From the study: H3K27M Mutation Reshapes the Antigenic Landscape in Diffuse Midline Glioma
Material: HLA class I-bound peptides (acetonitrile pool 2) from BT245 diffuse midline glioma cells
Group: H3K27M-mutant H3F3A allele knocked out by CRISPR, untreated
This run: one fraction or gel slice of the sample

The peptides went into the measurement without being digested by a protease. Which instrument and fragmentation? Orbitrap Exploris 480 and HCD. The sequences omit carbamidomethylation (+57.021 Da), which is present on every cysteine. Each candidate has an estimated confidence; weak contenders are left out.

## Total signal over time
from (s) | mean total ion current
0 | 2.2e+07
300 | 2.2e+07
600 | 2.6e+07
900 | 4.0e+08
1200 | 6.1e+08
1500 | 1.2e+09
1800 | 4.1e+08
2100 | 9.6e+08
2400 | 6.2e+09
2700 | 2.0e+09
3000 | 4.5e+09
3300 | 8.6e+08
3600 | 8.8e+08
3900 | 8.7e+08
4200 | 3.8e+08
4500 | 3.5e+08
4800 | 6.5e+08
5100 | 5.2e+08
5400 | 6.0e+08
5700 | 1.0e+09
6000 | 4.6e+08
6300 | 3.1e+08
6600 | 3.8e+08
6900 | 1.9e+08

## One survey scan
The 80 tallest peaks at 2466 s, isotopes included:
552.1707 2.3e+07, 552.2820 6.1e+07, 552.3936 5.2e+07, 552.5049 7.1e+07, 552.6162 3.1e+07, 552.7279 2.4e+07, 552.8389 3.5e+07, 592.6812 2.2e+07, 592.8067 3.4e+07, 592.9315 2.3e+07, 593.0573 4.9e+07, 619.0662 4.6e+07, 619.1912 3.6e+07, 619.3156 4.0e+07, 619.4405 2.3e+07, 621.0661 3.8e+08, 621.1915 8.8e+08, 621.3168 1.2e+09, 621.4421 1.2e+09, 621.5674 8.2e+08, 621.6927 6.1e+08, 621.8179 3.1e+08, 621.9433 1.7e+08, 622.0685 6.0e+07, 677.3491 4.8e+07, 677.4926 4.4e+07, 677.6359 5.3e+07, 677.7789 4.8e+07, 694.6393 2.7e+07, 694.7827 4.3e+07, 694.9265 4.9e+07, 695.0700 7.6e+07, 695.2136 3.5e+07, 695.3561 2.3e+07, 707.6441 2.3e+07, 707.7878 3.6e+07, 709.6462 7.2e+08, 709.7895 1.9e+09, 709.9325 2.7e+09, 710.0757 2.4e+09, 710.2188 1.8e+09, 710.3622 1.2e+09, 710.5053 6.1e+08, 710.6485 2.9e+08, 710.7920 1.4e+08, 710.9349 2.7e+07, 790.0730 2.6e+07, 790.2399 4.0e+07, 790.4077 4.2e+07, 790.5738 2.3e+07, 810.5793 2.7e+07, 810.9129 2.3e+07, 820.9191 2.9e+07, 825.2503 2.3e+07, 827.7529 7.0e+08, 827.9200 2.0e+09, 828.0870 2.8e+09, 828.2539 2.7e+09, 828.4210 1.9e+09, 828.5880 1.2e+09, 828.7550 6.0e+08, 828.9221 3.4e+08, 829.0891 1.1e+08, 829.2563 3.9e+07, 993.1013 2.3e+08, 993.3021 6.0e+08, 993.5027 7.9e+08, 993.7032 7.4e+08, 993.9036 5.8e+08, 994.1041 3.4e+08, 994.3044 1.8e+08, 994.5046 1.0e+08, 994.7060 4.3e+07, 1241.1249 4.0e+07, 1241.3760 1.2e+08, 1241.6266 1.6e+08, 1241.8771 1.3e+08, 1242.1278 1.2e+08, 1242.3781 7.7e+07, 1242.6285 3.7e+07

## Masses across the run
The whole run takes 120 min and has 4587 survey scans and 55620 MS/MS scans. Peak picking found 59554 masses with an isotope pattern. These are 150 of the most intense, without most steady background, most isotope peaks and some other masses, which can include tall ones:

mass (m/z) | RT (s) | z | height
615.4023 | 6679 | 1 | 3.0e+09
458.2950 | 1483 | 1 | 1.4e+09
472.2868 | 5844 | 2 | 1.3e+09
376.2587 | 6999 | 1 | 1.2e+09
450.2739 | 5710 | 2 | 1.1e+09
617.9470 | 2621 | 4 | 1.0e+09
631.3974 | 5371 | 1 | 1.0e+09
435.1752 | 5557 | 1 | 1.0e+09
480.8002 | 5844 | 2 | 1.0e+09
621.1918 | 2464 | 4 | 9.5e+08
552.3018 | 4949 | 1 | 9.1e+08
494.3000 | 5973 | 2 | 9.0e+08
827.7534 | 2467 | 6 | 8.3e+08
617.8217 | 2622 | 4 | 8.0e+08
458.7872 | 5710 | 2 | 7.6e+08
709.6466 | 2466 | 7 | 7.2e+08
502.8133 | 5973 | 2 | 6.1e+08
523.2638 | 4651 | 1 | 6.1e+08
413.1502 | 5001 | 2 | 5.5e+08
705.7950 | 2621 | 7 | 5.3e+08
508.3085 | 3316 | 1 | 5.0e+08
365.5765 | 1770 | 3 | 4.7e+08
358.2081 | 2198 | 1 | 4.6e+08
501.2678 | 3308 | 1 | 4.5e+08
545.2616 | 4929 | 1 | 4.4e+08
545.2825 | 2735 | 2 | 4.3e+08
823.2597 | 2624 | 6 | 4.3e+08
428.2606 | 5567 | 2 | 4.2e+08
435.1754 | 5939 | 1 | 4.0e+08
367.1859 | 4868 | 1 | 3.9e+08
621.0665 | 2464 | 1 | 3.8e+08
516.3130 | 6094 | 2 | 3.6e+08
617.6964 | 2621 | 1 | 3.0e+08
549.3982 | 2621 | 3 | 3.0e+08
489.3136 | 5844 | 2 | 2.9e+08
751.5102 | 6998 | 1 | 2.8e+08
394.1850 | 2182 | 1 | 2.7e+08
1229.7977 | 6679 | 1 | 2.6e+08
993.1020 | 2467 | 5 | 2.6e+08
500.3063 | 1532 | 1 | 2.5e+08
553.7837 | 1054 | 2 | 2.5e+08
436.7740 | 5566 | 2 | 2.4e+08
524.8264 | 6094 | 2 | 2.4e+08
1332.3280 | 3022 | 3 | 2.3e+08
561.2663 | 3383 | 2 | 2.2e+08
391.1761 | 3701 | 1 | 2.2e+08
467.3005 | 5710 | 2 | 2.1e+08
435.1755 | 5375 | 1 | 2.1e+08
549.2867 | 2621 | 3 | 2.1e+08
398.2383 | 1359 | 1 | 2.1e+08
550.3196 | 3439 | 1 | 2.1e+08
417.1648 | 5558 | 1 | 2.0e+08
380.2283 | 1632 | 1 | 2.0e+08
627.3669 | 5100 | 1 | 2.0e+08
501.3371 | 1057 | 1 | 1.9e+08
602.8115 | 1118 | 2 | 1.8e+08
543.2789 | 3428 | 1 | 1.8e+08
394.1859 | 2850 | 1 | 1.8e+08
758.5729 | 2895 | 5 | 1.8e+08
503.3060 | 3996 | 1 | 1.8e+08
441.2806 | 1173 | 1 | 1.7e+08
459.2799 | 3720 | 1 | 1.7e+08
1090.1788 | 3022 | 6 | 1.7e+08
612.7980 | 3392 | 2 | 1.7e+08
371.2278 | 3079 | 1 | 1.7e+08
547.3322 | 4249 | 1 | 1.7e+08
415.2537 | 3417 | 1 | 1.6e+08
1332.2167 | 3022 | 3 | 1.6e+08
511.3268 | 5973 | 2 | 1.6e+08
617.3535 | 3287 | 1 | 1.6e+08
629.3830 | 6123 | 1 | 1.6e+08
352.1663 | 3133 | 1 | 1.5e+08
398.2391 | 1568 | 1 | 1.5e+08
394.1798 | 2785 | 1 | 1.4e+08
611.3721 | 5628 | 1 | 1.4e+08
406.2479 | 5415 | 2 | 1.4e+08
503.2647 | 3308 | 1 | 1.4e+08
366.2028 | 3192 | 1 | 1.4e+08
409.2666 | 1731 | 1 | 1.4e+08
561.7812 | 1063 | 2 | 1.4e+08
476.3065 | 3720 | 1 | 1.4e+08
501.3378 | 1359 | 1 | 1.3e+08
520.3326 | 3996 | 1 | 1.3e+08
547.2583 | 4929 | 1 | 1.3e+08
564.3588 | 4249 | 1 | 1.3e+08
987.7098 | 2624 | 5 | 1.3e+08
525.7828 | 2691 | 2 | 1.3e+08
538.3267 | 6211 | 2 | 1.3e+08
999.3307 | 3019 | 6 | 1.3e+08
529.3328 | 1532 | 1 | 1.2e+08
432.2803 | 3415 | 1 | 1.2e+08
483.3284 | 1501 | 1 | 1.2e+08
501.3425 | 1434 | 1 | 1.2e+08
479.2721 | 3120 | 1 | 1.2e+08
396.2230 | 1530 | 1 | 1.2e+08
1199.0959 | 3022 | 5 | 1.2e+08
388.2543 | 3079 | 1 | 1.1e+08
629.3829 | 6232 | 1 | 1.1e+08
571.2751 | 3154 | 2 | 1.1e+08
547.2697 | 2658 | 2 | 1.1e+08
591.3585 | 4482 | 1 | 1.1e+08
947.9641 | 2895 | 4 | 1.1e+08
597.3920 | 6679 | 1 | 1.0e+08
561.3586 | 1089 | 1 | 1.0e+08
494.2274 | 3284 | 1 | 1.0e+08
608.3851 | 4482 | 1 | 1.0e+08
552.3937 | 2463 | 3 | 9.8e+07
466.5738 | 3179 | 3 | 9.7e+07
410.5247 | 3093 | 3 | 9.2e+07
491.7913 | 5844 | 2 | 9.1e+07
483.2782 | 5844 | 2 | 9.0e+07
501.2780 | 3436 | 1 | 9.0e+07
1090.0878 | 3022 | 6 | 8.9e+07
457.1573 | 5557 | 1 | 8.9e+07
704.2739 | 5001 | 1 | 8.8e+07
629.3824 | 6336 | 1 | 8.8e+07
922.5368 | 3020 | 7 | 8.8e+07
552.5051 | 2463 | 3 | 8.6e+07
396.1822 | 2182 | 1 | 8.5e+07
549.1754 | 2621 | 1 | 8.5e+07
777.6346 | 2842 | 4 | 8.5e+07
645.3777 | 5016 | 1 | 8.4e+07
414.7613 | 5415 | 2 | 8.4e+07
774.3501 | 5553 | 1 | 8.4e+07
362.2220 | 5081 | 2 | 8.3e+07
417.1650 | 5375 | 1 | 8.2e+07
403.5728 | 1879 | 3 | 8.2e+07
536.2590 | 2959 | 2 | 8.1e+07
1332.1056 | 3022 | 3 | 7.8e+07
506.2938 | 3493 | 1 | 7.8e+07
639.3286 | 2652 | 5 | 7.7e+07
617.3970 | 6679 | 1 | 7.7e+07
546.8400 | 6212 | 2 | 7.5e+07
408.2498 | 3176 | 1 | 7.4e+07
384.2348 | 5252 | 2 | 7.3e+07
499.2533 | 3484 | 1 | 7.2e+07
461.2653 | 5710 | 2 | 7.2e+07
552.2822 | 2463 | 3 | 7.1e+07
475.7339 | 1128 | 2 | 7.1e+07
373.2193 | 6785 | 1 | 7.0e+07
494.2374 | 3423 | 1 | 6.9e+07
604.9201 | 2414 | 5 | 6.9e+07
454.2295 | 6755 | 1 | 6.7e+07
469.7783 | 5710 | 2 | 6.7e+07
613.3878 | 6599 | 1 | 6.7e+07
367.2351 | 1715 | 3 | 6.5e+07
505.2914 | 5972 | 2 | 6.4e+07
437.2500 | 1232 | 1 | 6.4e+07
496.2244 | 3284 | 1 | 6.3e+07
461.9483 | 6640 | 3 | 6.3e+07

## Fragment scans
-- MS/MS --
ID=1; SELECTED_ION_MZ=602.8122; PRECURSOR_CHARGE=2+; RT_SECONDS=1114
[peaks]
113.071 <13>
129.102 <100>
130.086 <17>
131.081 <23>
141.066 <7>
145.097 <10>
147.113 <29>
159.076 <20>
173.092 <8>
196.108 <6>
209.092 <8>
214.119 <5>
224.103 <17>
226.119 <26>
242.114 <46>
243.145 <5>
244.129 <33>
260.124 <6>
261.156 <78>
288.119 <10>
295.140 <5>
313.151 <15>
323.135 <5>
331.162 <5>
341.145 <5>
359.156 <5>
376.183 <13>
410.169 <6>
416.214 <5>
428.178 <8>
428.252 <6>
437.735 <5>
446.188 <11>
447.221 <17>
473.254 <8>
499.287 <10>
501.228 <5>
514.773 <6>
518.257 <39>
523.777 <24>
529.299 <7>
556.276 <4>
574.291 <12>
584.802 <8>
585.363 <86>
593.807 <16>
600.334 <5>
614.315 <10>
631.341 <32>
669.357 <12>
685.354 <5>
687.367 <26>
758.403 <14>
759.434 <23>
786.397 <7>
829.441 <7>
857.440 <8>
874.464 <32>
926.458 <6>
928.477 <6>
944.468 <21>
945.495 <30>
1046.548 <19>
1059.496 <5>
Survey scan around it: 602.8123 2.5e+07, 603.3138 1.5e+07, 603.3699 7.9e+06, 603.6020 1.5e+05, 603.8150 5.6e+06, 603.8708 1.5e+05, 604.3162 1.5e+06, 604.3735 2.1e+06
Peptide: GTTADKIAADNK
Reliability: very strong
Ions assigned:
129.102 → y1-H2O
130.086 → y1-NH3
131.081 → a2
141.066 → b2-H2O
145.097 → TA-CO internal
147.113 → y1
159.076 → b2
173.092 → TA internal
242.114 → b3-H2O
243.145 → y2-H2O
244.129 → y2-NH3
260.124 → b3
261.156 → y2
288.119 → TAD internal
313.151 → b4-H2O
331.162 → b4
359.156 → y3-NH3
376.183 → y3
416.214 → TADK internal
428.178 → b5-H2O
428.252 → ADKI internal
437.735 → y8++
446.188 → b5
447.221 → y4
473.254 → y9++
501.228 → y5-NH3
514.773 → y10-H2O++
518.257 → y5
523.777 → y10++
556.276 → b6-H2O
593.807 → precursor-H2O++
614.315 → y6-NH3
631.341 → y6
669.357 → b7-H2O
687.367 → b7
758.403 → b8
759.434 → y7
829.441 → b9
857.440 → y8-NH3
874.464 → y8
926.458 → b10-H2O
928.477 → y9-NH3
944.468 → b10
945.495 → y9
1046.548 → y10

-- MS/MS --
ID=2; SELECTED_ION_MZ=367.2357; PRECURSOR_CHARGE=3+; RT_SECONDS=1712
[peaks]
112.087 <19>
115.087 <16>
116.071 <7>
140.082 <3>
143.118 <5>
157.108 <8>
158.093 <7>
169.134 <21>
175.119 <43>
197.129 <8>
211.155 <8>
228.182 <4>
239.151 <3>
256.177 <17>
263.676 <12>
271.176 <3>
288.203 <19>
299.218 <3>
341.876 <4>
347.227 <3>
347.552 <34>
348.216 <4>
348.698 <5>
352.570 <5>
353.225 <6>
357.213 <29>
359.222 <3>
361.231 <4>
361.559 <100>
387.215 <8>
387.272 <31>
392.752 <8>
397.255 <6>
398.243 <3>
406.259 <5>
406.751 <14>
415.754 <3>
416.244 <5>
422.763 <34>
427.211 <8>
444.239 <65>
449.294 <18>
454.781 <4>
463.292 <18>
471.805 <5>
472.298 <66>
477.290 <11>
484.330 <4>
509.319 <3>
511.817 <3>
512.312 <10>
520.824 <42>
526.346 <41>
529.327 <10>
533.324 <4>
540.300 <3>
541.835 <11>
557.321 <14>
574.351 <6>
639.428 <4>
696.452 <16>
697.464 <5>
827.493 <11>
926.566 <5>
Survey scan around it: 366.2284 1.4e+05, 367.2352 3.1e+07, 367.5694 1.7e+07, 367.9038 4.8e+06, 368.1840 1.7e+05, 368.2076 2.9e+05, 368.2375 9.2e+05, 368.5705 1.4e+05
Peptide: RVMGIRVLR
Reliability: very strong
Ions assigned:
112.087 → Imm-R-NH3
157.108 → y1-H2O
158.093 → y1-NH3
175.119 → y1
228.182 → a2
239.151 → b2-NH3
256.177 → b2
263.676 → y4-NH3++
271.176 → y2-NH3
288.203 → y2
357.213 → b6++
359.222 → a3
361.231 → precursor-H2O+++
361.559 → precursor-NH3+++
387.215 → b3
387.272 → y3
406.751 → b7++
416.244 → a4
422.763 → y7++
427.211 → b4-NH3
444.239 → b4
454.781 → b8-NH3++
463.292 → b8++
472.298 → y8++
526.346 → y4-NH3
529.327 → a5
540.300 → b5-NH3
557.321 → b5
639.428 → y5-NH3
696.452 → y6-NH3
827.493 → y7-NH3
926.566 → y8-NH3

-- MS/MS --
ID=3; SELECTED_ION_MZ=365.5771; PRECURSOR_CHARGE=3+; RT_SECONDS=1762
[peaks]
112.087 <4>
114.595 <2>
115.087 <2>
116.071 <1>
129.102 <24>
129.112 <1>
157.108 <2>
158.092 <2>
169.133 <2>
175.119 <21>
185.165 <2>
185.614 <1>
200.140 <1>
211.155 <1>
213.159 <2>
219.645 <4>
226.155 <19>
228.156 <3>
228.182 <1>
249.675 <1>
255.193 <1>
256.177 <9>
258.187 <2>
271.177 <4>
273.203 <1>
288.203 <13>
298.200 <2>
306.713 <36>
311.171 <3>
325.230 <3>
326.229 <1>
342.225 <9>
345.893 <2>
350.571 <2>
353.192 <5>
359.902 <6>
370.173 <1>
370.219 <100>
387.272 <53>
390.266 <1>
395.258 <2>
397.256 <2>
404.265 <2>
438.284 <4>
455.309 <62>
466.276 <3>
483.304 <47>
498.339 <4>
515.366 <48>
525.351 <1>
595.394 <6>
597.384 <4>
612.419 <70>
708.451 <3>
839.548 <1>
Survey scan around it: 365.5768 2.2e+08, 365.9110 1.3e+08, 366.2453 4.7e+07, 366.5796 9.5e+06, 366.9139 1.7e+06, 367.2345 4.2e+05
Peptide: RVNIPKVLR
Reliability: very strong
Ions assigned:
112.087 → Imm-R-NH3
129.112 → a1
157.108 → y1-H2O
158.092 → y1-NH3
175.119 → y1
185.165 → VL-CO internal
185.614 → b3++
213.159 → VL internal
226.155 → PK internal
228.182 → a2
249.675 → y4-NH3++
256.177 → b2
258.187 → y4++
271.177 → y2-NH3
288.203 → y2
298.200 → y5-NH3++
306.713 → y5++
342.225 → a3
353.192 → b3-NH3
359.902 → precursor-NH3+++
370.219 → b3
387.272 → y3
395.258 → b7-H2O++
404.265 → b7++
455.309 → a4
466.276 → b4-NH3
483.304 → b4
498.339 → y4-NH3
515.366 → y4
595.394 → y5-NH3
612.419 → y5
708.451 → b6
839.548 → y7

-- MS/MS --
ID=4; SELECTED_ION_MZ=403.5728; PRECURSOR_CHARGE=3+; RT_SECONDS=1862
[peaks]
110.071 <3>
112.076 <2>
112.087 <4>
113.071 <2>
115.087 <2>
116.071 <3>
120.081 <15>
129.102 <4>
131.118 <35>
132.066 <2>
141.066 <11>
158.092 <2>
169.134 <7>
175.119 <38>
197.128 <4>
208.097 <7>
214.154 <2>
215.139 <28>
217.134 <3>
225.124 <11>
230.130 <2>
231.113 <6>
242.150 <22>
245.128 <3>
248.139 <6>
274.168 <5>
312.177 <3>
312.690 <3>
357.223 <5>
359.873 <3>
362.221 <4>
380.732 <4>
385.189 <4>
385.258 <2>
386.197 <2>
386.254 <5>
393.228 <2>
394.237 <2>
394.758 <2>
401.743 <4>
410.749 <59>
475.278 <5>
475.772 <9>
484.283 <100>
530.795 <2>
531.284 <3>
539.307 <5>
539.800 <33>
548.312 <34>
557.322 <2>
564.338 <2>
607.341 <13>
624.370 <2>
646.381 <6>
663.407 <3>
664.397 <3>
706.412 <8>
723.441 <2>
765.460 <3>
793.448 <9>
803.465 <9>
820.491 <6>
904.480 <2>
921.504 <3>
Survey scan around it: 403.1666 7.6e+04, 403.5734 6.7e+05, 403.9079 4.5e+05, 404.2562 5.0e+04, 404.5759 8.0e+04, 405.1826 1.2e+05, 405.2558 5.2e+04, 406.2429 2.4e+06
Peptide: LQFPVGRVHR
Reliability: very strong
Ions assigned:
110.071 → Imm-H
112.087 → Imm-R-NH3
120.081 → Imm-F
158.092 → y1-NH3
169.134 → PV-CO internal
175.119 → y1
197.128 → PV internal
214.154 → a2
217.134 → FP-CO internal
225.124 → b2-NH3
242.150 → b2
245.128 → FP internal
274.168 → y7+++
312.177 → y2
312.690 → y5++
362.221 → y6++
410.749 → y7++
475.772 → y8-NH3++
484.283 → y8++
539.800 → y9-NH3++
548.312 → y9++
607.341 → y5-NH3
624.370 → y5
646.381 → PVGRVH internal
706.412 → y6-NH3
723.441 → y6
803.465 → y7-NH3
820.491 → y7

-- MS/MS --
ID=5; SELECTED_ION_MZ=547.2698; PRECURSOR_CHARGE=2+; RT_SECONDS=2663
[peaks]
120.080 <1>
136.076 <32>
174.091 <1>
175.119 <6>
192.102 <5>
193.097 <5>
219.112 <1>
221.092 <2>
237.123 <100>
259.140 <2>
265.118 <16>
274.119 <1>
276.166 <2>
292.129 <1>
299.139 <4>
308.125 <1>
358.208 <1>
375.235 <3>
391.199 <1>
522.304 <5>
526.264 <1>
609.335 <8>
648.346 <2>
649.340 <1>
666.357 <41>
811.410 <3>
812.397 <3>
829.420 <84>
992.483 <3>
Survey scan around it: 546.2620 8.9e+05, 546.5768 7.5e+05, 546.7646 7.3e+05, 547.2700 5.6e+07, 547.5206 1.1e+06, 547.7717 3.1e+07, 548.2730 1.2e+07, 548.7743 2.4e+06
Peptide: TYYGSFVTR
Reliability: very strong
Ions assigned:
120.080 → Imm-F
136.076 → Imm-Y
175.119 → y1
193.097 → YG-CO internal
221.092 → YG internal
237.123 → a2
259.140 → y2-NH3
265.118 → b2
274.119 → GSF-H2O internal
276.166 → y2
292.129 → GSF internal
308.125 → YGS internal
358.208 → y3-NH3
375.235 → y3
391.199 → GSFV internal
522.304 → y4
609.335 → y5
648.346 → y6-H2O
666.357 → y6
811.410 → y7-H2O
812.397 → y7-NH3
829.420 → y7
992.483 → y8

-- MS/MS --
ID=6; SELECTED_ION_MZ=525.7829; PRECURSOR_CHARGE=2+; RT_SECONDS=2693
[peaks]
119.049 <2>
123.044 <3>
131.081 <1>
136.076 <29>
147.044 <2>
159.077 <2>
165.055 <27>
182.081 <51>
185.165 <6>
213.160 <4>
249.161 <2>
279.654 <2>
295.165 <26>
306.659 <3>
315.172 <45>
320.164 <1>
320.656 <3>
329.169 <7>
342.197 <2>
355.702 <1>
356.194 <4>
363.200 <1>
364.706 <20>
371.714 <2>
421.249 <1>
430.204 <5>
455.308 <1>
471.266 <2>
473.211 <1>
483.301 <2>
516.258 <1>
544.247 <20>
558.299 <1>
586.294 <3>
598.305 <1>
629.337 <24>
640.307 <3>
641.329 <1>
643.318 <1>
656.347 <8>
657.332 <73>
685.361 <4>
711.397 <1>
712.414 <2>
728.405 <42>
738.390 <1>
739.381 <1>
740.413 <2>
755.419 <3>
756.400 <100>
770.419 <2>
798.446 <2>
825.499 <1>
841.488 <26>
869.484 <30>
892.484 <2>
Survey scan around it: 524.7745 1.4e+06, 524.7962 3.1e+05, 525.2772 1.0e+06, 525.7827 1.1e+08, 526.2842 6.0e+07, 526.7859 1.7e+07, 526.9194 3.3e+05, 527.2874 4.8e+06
Peptide: ASDRNIVLY
Reliability: very strong
Ions assigned:
131.081 → a2
136.076 → Imm-Y
159.077 → b2
182.081 → y1
185.165 → IV-CO internal
213.160 → IV internal
295.165 → y2
320.164 → b6-H2O++
320.656 → b6-NH3++
329.169 → b6++
430.204 → b4
473.211 → SDRN internal
483.301 → RNIV internal
544.247 → b5
629.337 → a6
640.307 → b6-NH3
657.332 → b6
728.405 → a7
738.390 → b7-H2O
756.400 → b7
841.488 → a8
869.484 → b8
892.484 → y7

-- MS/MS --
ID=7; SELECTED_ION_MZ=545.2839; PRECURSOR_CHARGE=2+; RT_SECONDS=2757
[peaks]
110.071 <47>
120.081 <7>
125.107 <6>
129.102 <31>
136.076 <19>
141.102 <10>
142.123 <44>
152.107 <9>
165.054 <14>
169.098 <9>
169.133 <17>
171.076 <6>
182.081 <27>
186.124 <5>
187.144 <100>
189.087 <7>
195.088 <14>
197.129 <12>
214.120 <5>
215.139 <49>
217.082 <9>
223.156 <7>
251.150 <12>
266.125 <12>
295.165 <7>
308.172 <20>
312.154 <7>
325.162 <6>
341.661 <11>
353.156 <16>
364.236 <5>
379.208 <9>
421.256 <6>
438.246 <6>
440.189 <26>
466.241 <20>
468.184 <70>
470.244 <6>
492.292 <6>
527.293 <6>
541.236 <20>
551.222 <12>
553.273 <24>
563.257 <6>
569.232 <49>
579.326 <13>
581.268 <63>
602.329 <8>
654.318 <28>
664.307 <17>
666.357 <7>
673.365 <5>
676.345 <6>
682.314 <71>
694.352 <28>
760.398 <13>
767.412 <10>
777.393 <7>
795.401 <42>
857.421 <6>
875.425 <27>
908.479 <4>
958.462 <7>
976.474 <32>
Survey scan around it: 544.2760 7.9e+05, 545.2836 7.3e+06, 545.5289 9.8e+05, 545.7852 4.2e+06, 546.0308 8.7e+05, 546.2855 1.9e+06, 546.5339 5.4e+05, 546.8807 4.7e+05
Peptide: ITDSAGHILY
Reliability: very strong
Ions assigned:
110.071 → Imm-H
136.076 → Imm-Y
182.081 → y1
187.144 → a2
189.087 → TD-CO internal
195.088 → GH internal
197.129 → b2-H2O
215.139 → b2
217.082 → TD internal
223.156 → HI-CO internal
251.150 → HI internal
266.125 → AGH internal
295.165 → y2
308.172 → GHI internal
312.154 → b3-H2O
341.661 → b7++
353.156 → SAGH internal
364.236 → HIL internal
379.208 → AGHI internal
421.256 → GHIL internal
602.329 → y5
654.318 → a7
664.307 → b7-H2O
673.365 → y6
682.314 → b7
760.398 → y7
777.393 → b8-H2O
795.401 → b8
857.421 → y8-H2O
875.425 → y8
908.479 → b9
958.462 → y9-H2O
976.474 → y9

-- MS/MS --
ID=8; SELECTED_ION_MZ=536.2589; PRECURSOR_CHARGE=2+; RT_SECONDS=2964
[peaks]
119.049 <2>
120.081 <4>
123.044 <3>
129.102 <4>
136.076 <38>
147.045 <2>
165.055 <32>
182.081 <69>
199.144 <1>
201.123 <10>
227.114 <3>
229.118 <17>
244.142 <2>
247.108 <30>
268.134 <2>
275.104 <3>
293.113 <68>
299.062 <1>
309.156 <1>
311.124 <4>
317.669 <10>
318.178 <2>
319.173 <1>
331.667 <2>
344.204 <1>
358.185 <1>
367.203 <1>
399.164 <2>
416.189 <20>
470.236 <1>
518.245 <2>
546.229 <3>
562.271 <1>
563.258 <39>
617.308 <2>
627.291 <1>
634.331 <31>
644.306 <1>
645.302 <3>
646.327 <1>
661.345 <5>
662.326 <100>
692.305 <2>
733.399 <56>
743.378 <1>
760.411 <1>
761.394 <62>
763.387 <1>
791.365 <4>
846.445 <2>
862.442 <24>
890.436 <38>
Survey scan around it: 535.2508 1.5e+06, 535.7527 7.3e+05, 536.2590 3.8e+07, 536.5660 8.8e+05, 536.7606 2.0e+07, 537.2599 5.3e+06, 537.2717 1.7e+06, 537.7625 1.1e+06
Peptide: SRGDFVVEY
Reliability: very strong
Ions assigned:
120.081 → Imm-F
136.076 → Imm-Y
182.081 → y1
199.144 → VV internal
201.123 → VE-CO internal
227.114 → b2-NH3
229.118 → VE internal
244.142 → b2
293.113 → y2-H2O
311.124 → y2
331.667 → b6++
399.164 → b4-NH3
416.189 → b4
546.229 → b5-NH3
563.258 → b5
634.331 → a6
645.302 → b6-NH3
662.326 → b6
733.399 → a7
743.378 → b7-H2O
761.394 → b7
862.442 → a8
890.436 → b8

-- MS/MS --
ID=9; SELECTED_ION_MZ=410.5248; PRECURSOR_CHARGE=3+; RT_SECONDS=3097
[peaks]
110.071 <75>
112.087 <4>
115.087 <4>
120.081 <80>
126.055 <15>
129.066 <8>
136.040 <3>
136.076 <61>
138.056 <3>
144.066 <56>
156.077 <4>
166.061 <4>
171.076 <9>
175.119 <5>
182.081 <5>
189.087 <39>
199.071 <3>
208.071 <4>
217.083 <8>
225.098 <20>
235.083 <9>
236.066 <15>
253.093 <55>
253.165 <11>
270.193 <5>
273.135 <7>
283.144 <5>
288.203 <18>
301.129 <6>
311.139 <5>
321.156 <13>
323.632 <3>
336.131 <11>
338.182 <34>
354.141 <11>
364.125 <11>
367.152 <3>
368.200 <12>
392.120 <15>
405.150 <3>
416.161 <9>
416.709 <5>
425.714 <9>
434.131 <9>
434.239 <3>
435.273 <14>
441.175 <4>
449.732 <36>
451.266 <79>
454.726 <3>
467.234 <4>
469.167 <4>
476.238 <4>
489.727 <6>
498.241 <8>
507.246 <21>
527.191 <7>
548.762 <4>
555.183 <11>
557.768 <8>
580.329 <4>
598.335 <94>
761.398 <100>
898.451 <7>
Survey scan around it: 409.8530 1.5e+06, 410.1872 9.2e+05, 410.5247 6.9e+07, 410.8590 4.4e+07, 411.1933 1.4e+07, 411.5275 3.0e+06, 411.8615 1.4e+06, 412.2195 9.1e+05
Peptide: DTDHYFLRY
Reliability: very strong
Ions assigned:
110.071 → Imm-H
112.087 → Imm-R-NH3
120.081 → Imm-F
136.076 → Imm-Y
182.081 → y1
189.087 → a2
199.071 → b2-H2O
217.083 → b2
225.098 → DH-CO internal
253.093 → DH internal
270.193 → LR internal
273.135 → HY-CO internal
283.144 → YF-CO internal
301.129 → HY internal
311.139 → YF internal
321.156 → y2-NH3
336.131 → TDH-H2O internal
338.182 → y2
354.141 → TDH internal
434.239 → y3-NH3
441.175 → a4
449.732 → y6++
451.266 → y3
469.167 → b4
498.241 → y7-H2O++
507.246 → y7++
548.762 → y8-H2O++
557.768 → y8++
598.335 → y4
761.398 → y5
898.451 → y6

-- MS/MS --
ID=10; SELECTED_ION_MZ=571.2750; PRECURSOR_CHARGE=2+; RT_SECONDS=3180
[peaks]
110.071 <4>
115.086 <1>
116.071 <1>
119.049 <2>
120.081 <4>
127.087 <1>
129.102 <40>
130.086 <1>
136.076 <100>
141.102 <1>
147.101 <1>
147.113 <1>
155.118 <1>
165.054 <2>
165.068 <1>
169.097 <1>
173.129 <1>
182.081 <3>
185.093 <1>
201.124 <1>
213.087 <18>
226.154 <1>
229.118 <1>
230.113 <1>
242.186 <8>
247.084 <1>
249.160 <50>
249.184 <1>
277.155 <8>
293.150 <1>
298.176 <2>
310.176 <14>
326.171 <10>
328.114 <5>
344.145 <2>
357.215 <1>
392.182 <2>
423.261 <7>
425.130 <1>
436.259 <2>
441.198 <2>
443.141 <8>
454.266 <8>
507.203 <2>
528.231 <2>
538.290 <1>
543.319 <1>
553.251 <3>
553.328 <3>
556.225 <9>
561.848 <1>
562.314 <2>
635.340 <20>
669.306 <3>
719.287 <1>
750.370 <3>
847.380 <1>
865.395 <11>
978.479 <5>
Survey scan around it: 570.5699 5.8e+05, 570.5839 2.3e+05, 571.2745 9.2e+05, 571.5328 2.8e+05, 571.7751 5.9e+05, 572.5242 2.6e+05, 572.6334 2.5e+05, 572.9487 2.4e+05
Peptide: YLDDPDLKY
Reliability: very strong
Ions assigned:
136.076 → Imm-Y
182.081 → y1
185.093 → DP-CO internal
201.124 → LD-CO internal
213.087 → DP internal
229.118 → LD internal
242.186 → LK internal
249.160 → a2
277.155 → b2
293.150 → y2-NH3
310.176 → y2
326.171 → PDL internal
328.114 → DDP internal
344.145 → LDD internal
357.215 → DLK internal
392.182 → b3
423.261 → y3
441.198 → LDDP internal
443.141 → DDPD internal
454.266 → PDLK internal
538.290 → y4
635.340 → y5
719.287 → b6
750.370 → y6
847.380 → y7-H2O
865.395 → y7
978.479 → y8

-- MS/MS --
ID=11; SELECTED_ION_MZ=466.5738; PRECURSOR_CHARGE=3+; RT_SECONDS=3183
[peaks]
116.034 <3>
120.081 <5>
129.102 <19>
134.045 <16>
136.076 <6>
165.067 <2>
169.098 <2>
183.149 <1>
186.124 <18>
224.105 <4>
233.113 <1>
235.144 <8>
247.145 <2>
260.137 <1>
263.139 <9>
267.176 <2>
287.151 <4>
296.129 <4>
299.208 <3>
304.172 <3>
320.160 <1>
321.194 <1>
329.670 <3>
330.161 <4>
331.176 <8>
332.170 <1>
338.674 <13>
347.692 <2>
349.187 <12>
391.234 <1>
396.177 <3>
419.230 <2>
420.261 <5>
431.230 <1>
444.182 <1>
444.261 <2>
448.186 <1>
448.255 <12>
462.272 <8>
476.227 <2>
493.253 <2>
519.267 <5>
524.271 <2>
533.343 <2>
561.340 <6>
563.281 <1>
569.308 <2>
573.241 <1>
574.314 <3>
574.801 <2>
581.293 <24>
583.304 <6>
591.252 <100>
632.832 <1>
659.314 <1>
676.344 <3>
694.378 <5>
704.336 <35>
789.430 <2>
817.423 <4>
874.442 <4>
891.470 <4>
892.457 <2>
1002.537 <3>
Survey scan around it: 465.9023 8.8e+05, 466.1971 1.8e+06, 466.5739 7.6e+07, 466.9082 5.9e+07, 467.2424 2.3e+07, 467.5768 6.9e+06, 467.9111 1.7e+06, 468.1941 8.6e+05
Peptide: FRDGDILGKYVD
Reliability: very strong
Ions assigned:
116.034 → y1-H2O
120.081 → Imm-F
134.045 → y1
136.076 → Imm-Y
186.124 → GK internal
233.113 → y2
235.144 → YV-CO internal
263.139 → YV internal
287.151 → b2-NH3
296.129 → b5++
299.208 → LGK internal
347.692 → y6++
349.187 → GKY internal
391.234 → KYV internal
396.177 → y3
444.182 → RDGD internal
448.255 → GKYV internal
462.272 → LGKY internal
476.227 → b4
524.271 → y4
563.281 → y5-H2O
573.241 → b5-H2O
581.293 → y5
583.304 → b10++
591.252 → b5
632.832 → b11++
676.344 → a6
694.378 → y6
704.336 → b6
789.430 → a7
817.423 → b7
874.442 → b8
1002.537 → b9

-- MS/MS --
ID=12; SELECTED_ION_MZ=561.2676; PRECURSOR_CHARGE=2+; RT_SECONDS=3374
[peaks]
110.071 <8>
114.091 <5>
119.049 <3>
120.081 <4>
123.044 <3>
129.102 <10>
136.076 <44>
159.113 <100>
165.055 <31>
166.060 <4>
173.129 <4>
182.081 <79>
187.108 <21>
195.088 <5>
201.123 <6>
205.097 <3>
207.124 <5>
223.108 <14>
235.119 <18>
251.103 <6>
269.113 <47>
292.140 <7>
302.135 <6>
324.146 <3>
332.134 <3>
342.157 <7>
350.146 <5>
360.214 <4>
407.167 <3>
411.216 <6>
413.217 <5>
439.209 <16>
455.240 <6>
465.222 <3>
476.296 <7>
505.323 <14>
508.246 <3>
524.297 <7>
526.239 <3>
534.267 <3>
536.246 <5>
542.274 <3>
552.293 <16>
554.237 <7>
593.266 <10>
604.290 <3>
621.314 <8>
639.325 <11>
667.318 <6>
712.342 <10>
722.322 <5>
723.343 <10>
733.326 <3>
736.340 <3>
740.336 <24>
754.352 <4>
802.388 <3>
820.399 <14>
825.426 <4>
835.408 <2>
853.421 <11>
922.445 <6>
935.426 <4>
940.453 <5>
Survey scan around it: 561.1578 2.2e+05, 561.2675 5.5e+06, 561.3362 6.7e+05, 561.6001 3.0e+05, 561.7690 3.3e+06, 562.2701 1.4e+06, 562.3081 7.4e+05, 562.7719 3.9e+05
Peptide: SVDPHGFISY
Reliability: very strong
Ions assigned:
110.071 → Imm-H
120.081 → Imm-F
136.076 → Imm-Y
159.113 → a2
173.129 → IS-CO internal
182.081 → y1
187.108 → b2
195.088 → HG internal
201.123 → IS internal
205.097 → GF internal
207.124 → PH-CO internal
235.119 → PH internal
251.103 → y2-H2O
269.113 → y2
292.140 → PHG internal
302.135 → b3
342.157 → HGF internal
350.146 → DPH internal
407.167 → DPHG internal
439.209 → PHGF internal
455.240 → HGFI internal
536.246 → b5
552.293 → PHGFI internal
593.266 → b6
639.325 → PHGFIS internal
712.342 → a7
722.322 → b7-H2O
723.343 → y6
740.336 → b7
802.388 → y7-H2O
820.399 → y7
825.426 → a8
835.408 → b8-H2O
853.421 → b8
922.445 → b9-H2O
935.426 → y8
940.453 → b9

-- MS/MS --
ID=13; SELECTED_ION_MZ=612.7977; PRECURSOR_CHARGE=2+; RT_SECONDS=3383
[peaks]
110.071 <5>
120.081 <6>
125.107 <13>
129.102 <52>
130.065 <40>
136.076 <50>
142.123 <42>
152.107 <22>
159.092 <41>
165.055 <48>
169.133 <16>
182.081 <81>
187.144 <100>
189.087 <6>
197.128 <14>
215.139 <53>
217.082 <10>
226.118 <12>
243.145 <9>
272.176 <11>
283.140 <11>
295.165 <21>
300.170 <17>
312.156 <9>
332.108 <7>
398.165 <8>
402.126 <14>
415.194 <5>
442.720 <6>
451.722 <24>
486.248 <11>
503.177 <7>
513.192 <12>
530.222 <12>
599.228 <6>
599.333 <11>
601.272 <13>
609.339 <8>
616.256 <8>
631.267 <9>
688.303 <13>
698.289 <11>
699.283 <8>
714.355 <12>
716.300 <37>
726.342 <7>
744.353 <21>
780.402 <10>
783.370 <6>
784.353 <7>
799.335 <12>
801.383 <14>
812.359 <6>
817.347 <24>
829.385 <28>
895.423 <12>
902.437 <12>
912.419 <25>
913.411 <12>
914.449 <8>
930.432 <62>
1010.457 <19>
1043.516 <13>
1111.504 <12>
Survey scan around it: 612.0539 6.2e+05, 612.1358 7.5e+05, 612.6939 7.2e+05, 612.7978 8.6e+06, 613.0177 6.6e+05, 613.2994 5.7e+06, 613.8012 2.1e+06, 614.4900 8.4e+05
Peptide: LTDDGNKWLY
Reliability: very strong
Ions assigned:
136.076 → Imm-Y
159.092 → Imm-W
182.081 → y1
187.144 → a2
189.087 → TD-CO internal
197.128 → b2-H2O
215.139 → b2
217.082 → TD internal
243.145 → NK internal
272.176 → WL-CO internal
295.165 → y2
300.170 → WL internal
312.156 → b3-H2O
332.108 → TDD internal
402.126 → DDGN internal
415.194 → DGNK internal
486.248 → GNKW internal
599.228 → b6-NH3
609.339 → y4
616.256 → b6
726.342 → b7-H2O
744.353 → b7
780.402 → y6
895.423 → y7
902.437 → a8
912.419 → b8-H2O
913.411 → b8-NH3
930.432 → b8
1010.457 → y8
1043.516 → b9
1111.504 → y9

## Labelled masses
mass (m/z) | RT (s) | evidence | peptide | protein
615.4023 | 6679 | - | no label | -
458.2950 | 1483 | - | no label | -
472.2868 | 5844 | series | likely an ethoxylated polymer, one of a series 44.026 Da apart in neutral mass | -
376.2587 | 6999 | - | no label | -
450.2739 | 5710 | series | likely an ethoxylated polymer, one of a series 44.026 Da apart in neutral mass | -
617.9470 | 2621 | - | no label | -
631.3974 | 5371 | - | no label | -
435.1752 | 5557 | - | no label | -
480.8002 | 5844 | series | likely an ethoxylated polymer, one of a series 44.026 Da apart in neutral mass | -
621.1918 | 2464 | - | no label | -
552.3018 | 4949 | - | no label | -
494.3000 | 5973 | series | likely an ethoxylated polymer, one of a series 44.026 Da apart in neutral mass | -
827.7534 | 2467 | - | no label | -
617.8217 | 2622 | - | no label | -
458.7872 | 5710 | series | likely an ethoxylated polymer, one of a series 44.026 Da apart in neutral mass | -
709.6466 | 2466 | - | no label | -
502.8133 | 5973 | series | likely an ethoxylated polymer, one of a series 44.026 Da apart in neutral mass | -
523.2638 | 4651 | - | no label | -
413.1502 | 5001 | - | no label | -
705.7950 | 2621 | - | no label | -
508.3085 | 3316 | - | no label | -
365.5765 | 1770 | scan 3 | RVNIPKVLR | CLTC (or a close relative)
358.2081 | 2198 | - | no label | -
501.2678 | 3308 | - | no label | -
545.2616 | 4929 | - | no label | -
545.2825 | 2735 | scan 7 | ITDSAGHILY | TMED10
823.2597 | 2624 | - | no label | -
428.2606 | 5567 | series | likely an ethoxylated polymer, one of a series 44.026 Da apart in neutral mass | -
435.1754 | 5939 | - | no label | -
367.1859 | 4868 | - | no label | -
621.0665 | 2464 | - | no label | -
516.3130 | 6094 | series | likely an ethoxylated polymer, one of a series 44.026 Da apart in neutral mass | -
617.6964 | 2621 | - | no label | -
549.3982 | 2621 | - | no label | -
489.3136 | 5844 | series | likely an ethoxylated polymer, one of a series 44.026 Da apart in neutral mass | -
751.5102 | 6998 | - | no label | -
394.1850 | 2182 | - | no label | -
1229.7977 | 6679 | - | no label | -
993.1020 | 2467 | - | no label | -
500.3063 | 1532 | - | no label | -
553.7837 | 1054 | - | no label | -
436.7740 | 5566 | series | likely an ethoxylated polymer, one of a series 44.026 Da apart in neutral mass | -
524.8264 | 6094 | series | likely an ethoxylated polymer, one of a series 44.026 Da apart in neutral mass | -
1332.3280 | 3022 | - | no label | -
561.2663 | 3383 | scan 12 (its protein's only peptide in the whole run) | SVDPHGFISY | TIMM50 (rests on one peptide)
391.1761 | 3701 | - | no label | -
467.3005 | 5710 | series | likely an ethoxylated polymer, one of a series 44.026 Da apart in neutral mass | -
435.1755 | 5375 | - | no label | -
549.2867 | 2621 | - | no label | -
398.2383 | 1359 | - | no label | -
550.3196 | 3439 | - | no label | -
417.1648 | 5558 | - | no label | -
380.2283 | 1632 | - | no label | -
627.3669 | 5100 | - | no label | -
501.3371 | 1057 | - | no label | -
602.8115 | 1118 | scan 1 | GTTADKIAADNK | spa of Staphylococcus aureus, a contaminant
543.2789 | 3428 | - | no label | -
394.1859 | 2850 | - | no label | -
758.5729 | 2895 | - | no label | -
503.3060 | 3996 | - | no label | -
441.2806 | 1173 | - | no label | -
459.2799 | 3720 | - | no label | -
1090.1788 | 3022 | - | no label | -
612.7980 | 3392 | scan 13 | LTDDGNKWLY | PSMD2
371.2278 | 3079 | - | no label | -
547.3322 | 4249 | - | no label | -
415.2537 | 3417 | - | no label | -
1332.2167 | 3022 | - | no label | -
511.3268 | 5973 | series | likely an ethoxylated polymer, one of a series 44.026 Da apart in neutral mass | -
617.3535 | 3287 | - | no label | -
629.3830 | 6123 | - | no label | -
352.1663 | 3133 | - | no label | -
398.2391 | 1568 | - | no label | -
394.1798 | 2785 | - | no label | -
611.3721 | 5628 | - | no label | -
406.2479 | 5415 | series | likely an ethoxylated polymer, one of a series 44.026 Da apart in neutral mass | -
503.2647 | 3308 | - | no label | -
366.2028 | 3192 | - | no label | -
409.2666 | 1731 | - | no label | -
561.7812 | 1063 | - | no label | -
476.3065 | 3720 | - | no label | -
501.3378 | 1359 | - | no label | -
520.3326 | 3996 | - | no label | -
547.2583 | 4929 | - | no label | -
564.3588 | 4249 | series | likely an ethoxylated polymer, one of a series 44.026 Da apart in neutral mass | -
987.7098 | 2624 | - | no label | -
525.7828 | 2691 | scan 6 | ASDRNIVLY | DCAF13
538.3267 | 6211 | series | likely an ethoxylated polymer, one of a series 44.026 Da apart in neutral mass | -
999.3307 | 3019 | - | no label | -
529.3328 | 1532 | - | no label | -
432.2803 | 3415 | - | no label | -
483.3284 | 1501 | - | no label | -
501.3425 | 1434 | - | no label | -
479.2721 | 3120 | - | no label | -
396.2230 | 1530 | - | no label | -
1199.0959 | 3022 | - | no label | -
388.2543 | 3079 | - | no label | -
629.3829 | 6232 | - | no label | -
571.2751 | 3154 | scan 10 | YLDDPDLKY | DNMT1
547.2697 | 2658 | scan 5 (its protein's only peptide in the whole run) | TYYGSFVTR | EIF3H (rests on one peptide)
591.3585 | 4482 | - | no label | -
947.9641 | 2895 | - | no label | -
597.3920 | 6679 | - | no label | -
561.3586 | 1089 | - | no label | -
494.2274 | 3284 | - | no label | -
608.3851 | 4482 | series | likely an ethoxylated polymer, one of a series 44.026 Da apart in neutral mass | -
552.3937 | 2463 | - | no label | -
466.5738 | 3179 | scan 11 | FRDGDILGKYVD | HSPE1
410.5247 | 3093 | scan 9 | DTDHYFLRY | PIGT
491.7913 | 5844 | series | likely an ethoxylated polymer, one of a series 44.026 Da apart in neutral mass | -
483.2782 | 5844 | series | likely an ethoxylated polymer, one of a series 44.026 Da apart in neutral mass | -
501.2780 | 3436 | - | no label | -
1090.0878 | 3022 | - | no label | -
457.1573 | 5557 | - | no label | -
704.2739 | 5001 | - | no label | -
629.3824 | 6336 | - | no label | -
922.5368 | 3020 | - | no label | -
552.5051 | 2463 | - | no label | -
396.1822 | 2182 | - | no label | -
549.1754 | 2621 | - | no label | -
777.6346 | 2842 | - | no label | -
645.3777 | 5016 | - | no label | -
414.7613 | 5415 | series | likely an ethoxylated polymer, one of a series 44.026 Da apart in neutral mass | -
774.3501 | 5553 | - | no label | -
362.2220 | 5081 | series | likely an ethoxylated polymer, one of a series 44.026 Da apart in neutral mass | -
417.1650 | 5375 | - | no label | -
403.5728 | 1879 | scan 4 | LQFPVGRVHR | H2AC4 (or a close relative)
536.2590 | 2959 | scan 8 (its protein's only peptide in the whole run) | SRGDFVVEY | KMT5A (rests on one peptide)
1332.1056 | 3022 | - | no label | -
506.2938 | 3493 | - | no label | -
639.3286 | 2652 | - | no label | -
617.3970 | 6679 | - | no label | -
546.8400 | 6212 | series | likely an ethoxylated polymer, one of a series 44.026 Da apart in neutral mass | -
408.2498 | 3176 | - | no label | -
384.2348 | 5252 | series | likely an ethoxylated polymer, one of a series 44.026 Da apart in neutral mass | -
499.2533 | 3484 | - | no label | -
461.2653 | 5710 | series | likely an ethoxylated polymer, one of a series 44.026 Da apart in neutral mass | -
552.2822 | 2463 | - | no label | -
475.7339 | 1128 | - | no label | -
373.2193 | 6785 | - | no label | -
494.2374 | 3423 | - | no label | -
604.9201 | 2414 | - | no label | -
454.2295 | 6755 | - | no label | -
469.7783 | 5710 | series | likely an ethoxylated polymer, one of a series 44.026 Da apart in neutral mass | -
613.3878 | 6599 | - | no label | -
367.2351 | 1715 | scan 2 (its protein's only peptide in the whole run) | RVMGIRVLR | EXTL2 (rests on one peptide)
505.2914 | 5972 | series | likely an ethoxylated polymer, one of a series 44.026 Da apart in neutral mass | -
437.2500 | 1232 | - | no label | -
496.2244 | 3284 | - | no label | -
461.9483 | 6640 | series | likely an ethoxylated polymer, one of a series 44.026 Da apart in neutral mass | -

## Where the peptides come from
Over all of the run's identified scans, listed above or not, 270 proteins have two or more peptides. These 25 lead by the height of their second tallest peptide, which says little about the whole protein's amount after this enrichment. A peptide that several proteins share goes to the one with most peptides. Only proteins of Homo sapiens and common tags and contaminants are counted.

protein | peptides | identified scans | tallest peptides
Immunoglobulin G-binding protein A (spa, P38507, Staphylococcus aureus), a common contaminant | 23 | 53 | 1.8e+08 3.4e+07 5.3e+06
Vimentin (VIM, P08670) | 63 | 96 | 3.7e+07 2.8e+07 1.7e+07
DNA (cytosine-5)-methyltransferase 1 (DNMT1, P26358) | 2 | 10 | 1.1e+08 2.7e+07
Macrophage migration inhibitory factor (MIF, P14174) | 16 | 48 | 4.0e+07 2.5e+07 7.1e+06
CD44 antigen (CD44, P16070) | 18 | 42 | 3.3e+07 2.2e+07 2.0e+07
Cathepsin D (CTSD, P07339) | 13 | 19 | 3.1e+07 2.1e+07 9.6e+06
Annexin A2 (ANXA2, P07355) | 22 | 38 | 2.0e+07 1.5e+07 1.5e+07
Stathmin (STMN1, P16949) | 14 | 24 | 2.3e+07 1.5e+07 1.3e+07
26S proteasome non-ATPase regulatory subunit 2 (PSMD2, Q13200) | 3 | 14 | 1.7e+08 1.5e+07 7.9e+06
Thymosin beta-4 (TMSB4X, P62328) | 17 | 30 | 1.4e+07 1.3e+07 6.8e+06
Serine/threonine-protein kinase PLK1 (PLK1, P53350) | 2 | 4 | 4.5e+07 1.3e+07
rRNA 2'-O-methyltransferase fibrillarin (FBL, P22087) | 3 | 8 | 1.9e+07 1.2e+07 3.8e+05
Eukaryotic translation initiation factor 1 (EIF1, P41567) | 2 | 8 | 1.6e+07 1.2e+07
Elongation factor 1-alpha 1 (EEF1A1, P68104) (or a close relative) | 29 | 46 | 1.7e+07 1.0e+07 9.8e+06
10 kDa heat shock protein, mitochondrial (HSPE1, P61604) | 4 | 13 | 9.7e+07 9.6e+06 1.2e+06
ATP-dependent RNA helicase DDX24 (DDX24, Q9GZR7) | 3 | 6 | 3.3e+07 8.5e+06 6.9e+05
Protein kinase C alpha type (PRKCA, P17252) | 7 | 15 | 1.6e+07 8.1e+06 1.2e+06
Parkinson disease protein 7 (PARK7, Q99497) | 8 | 23 | 5.6e+07 8.0e+06 3.5e+06
ADP/ATP translocase 2 (SLC25A5, P05141) | 2 | 4 | 1.5e+07 7.8e+06
Large ribosomal subunit protein eL30 (RPL30, P62888) | 4 | 10 | 3.2e+07 7.7e+06 1.2e+06
Cyclin-dependent kinases regulatory subunit 2 (CKS2, P33552) | 3 | 9 | 1.5e+07 7.6e+06 2.3e+06
Band 4.1-like protein 2 (EPB41L2, O43491) | 48 | 71 | 9.7e+06 6.9e+06 6.5e+06
Band 4.1-like protein 3 (EPB41L3, Q9Y2J2) | 15 | 22 | 7.4e+06 6.6e+06 4.1e+06
Adapter SH3BGRL (SH3BGRL, O75368) | 3 | 5 | 6.6e+06 6.4e+06 2.3e+06
Unconventional myosin-Ib (MYO1B, O43795) | 2 | 4 | 1.0e+07 6.4e+06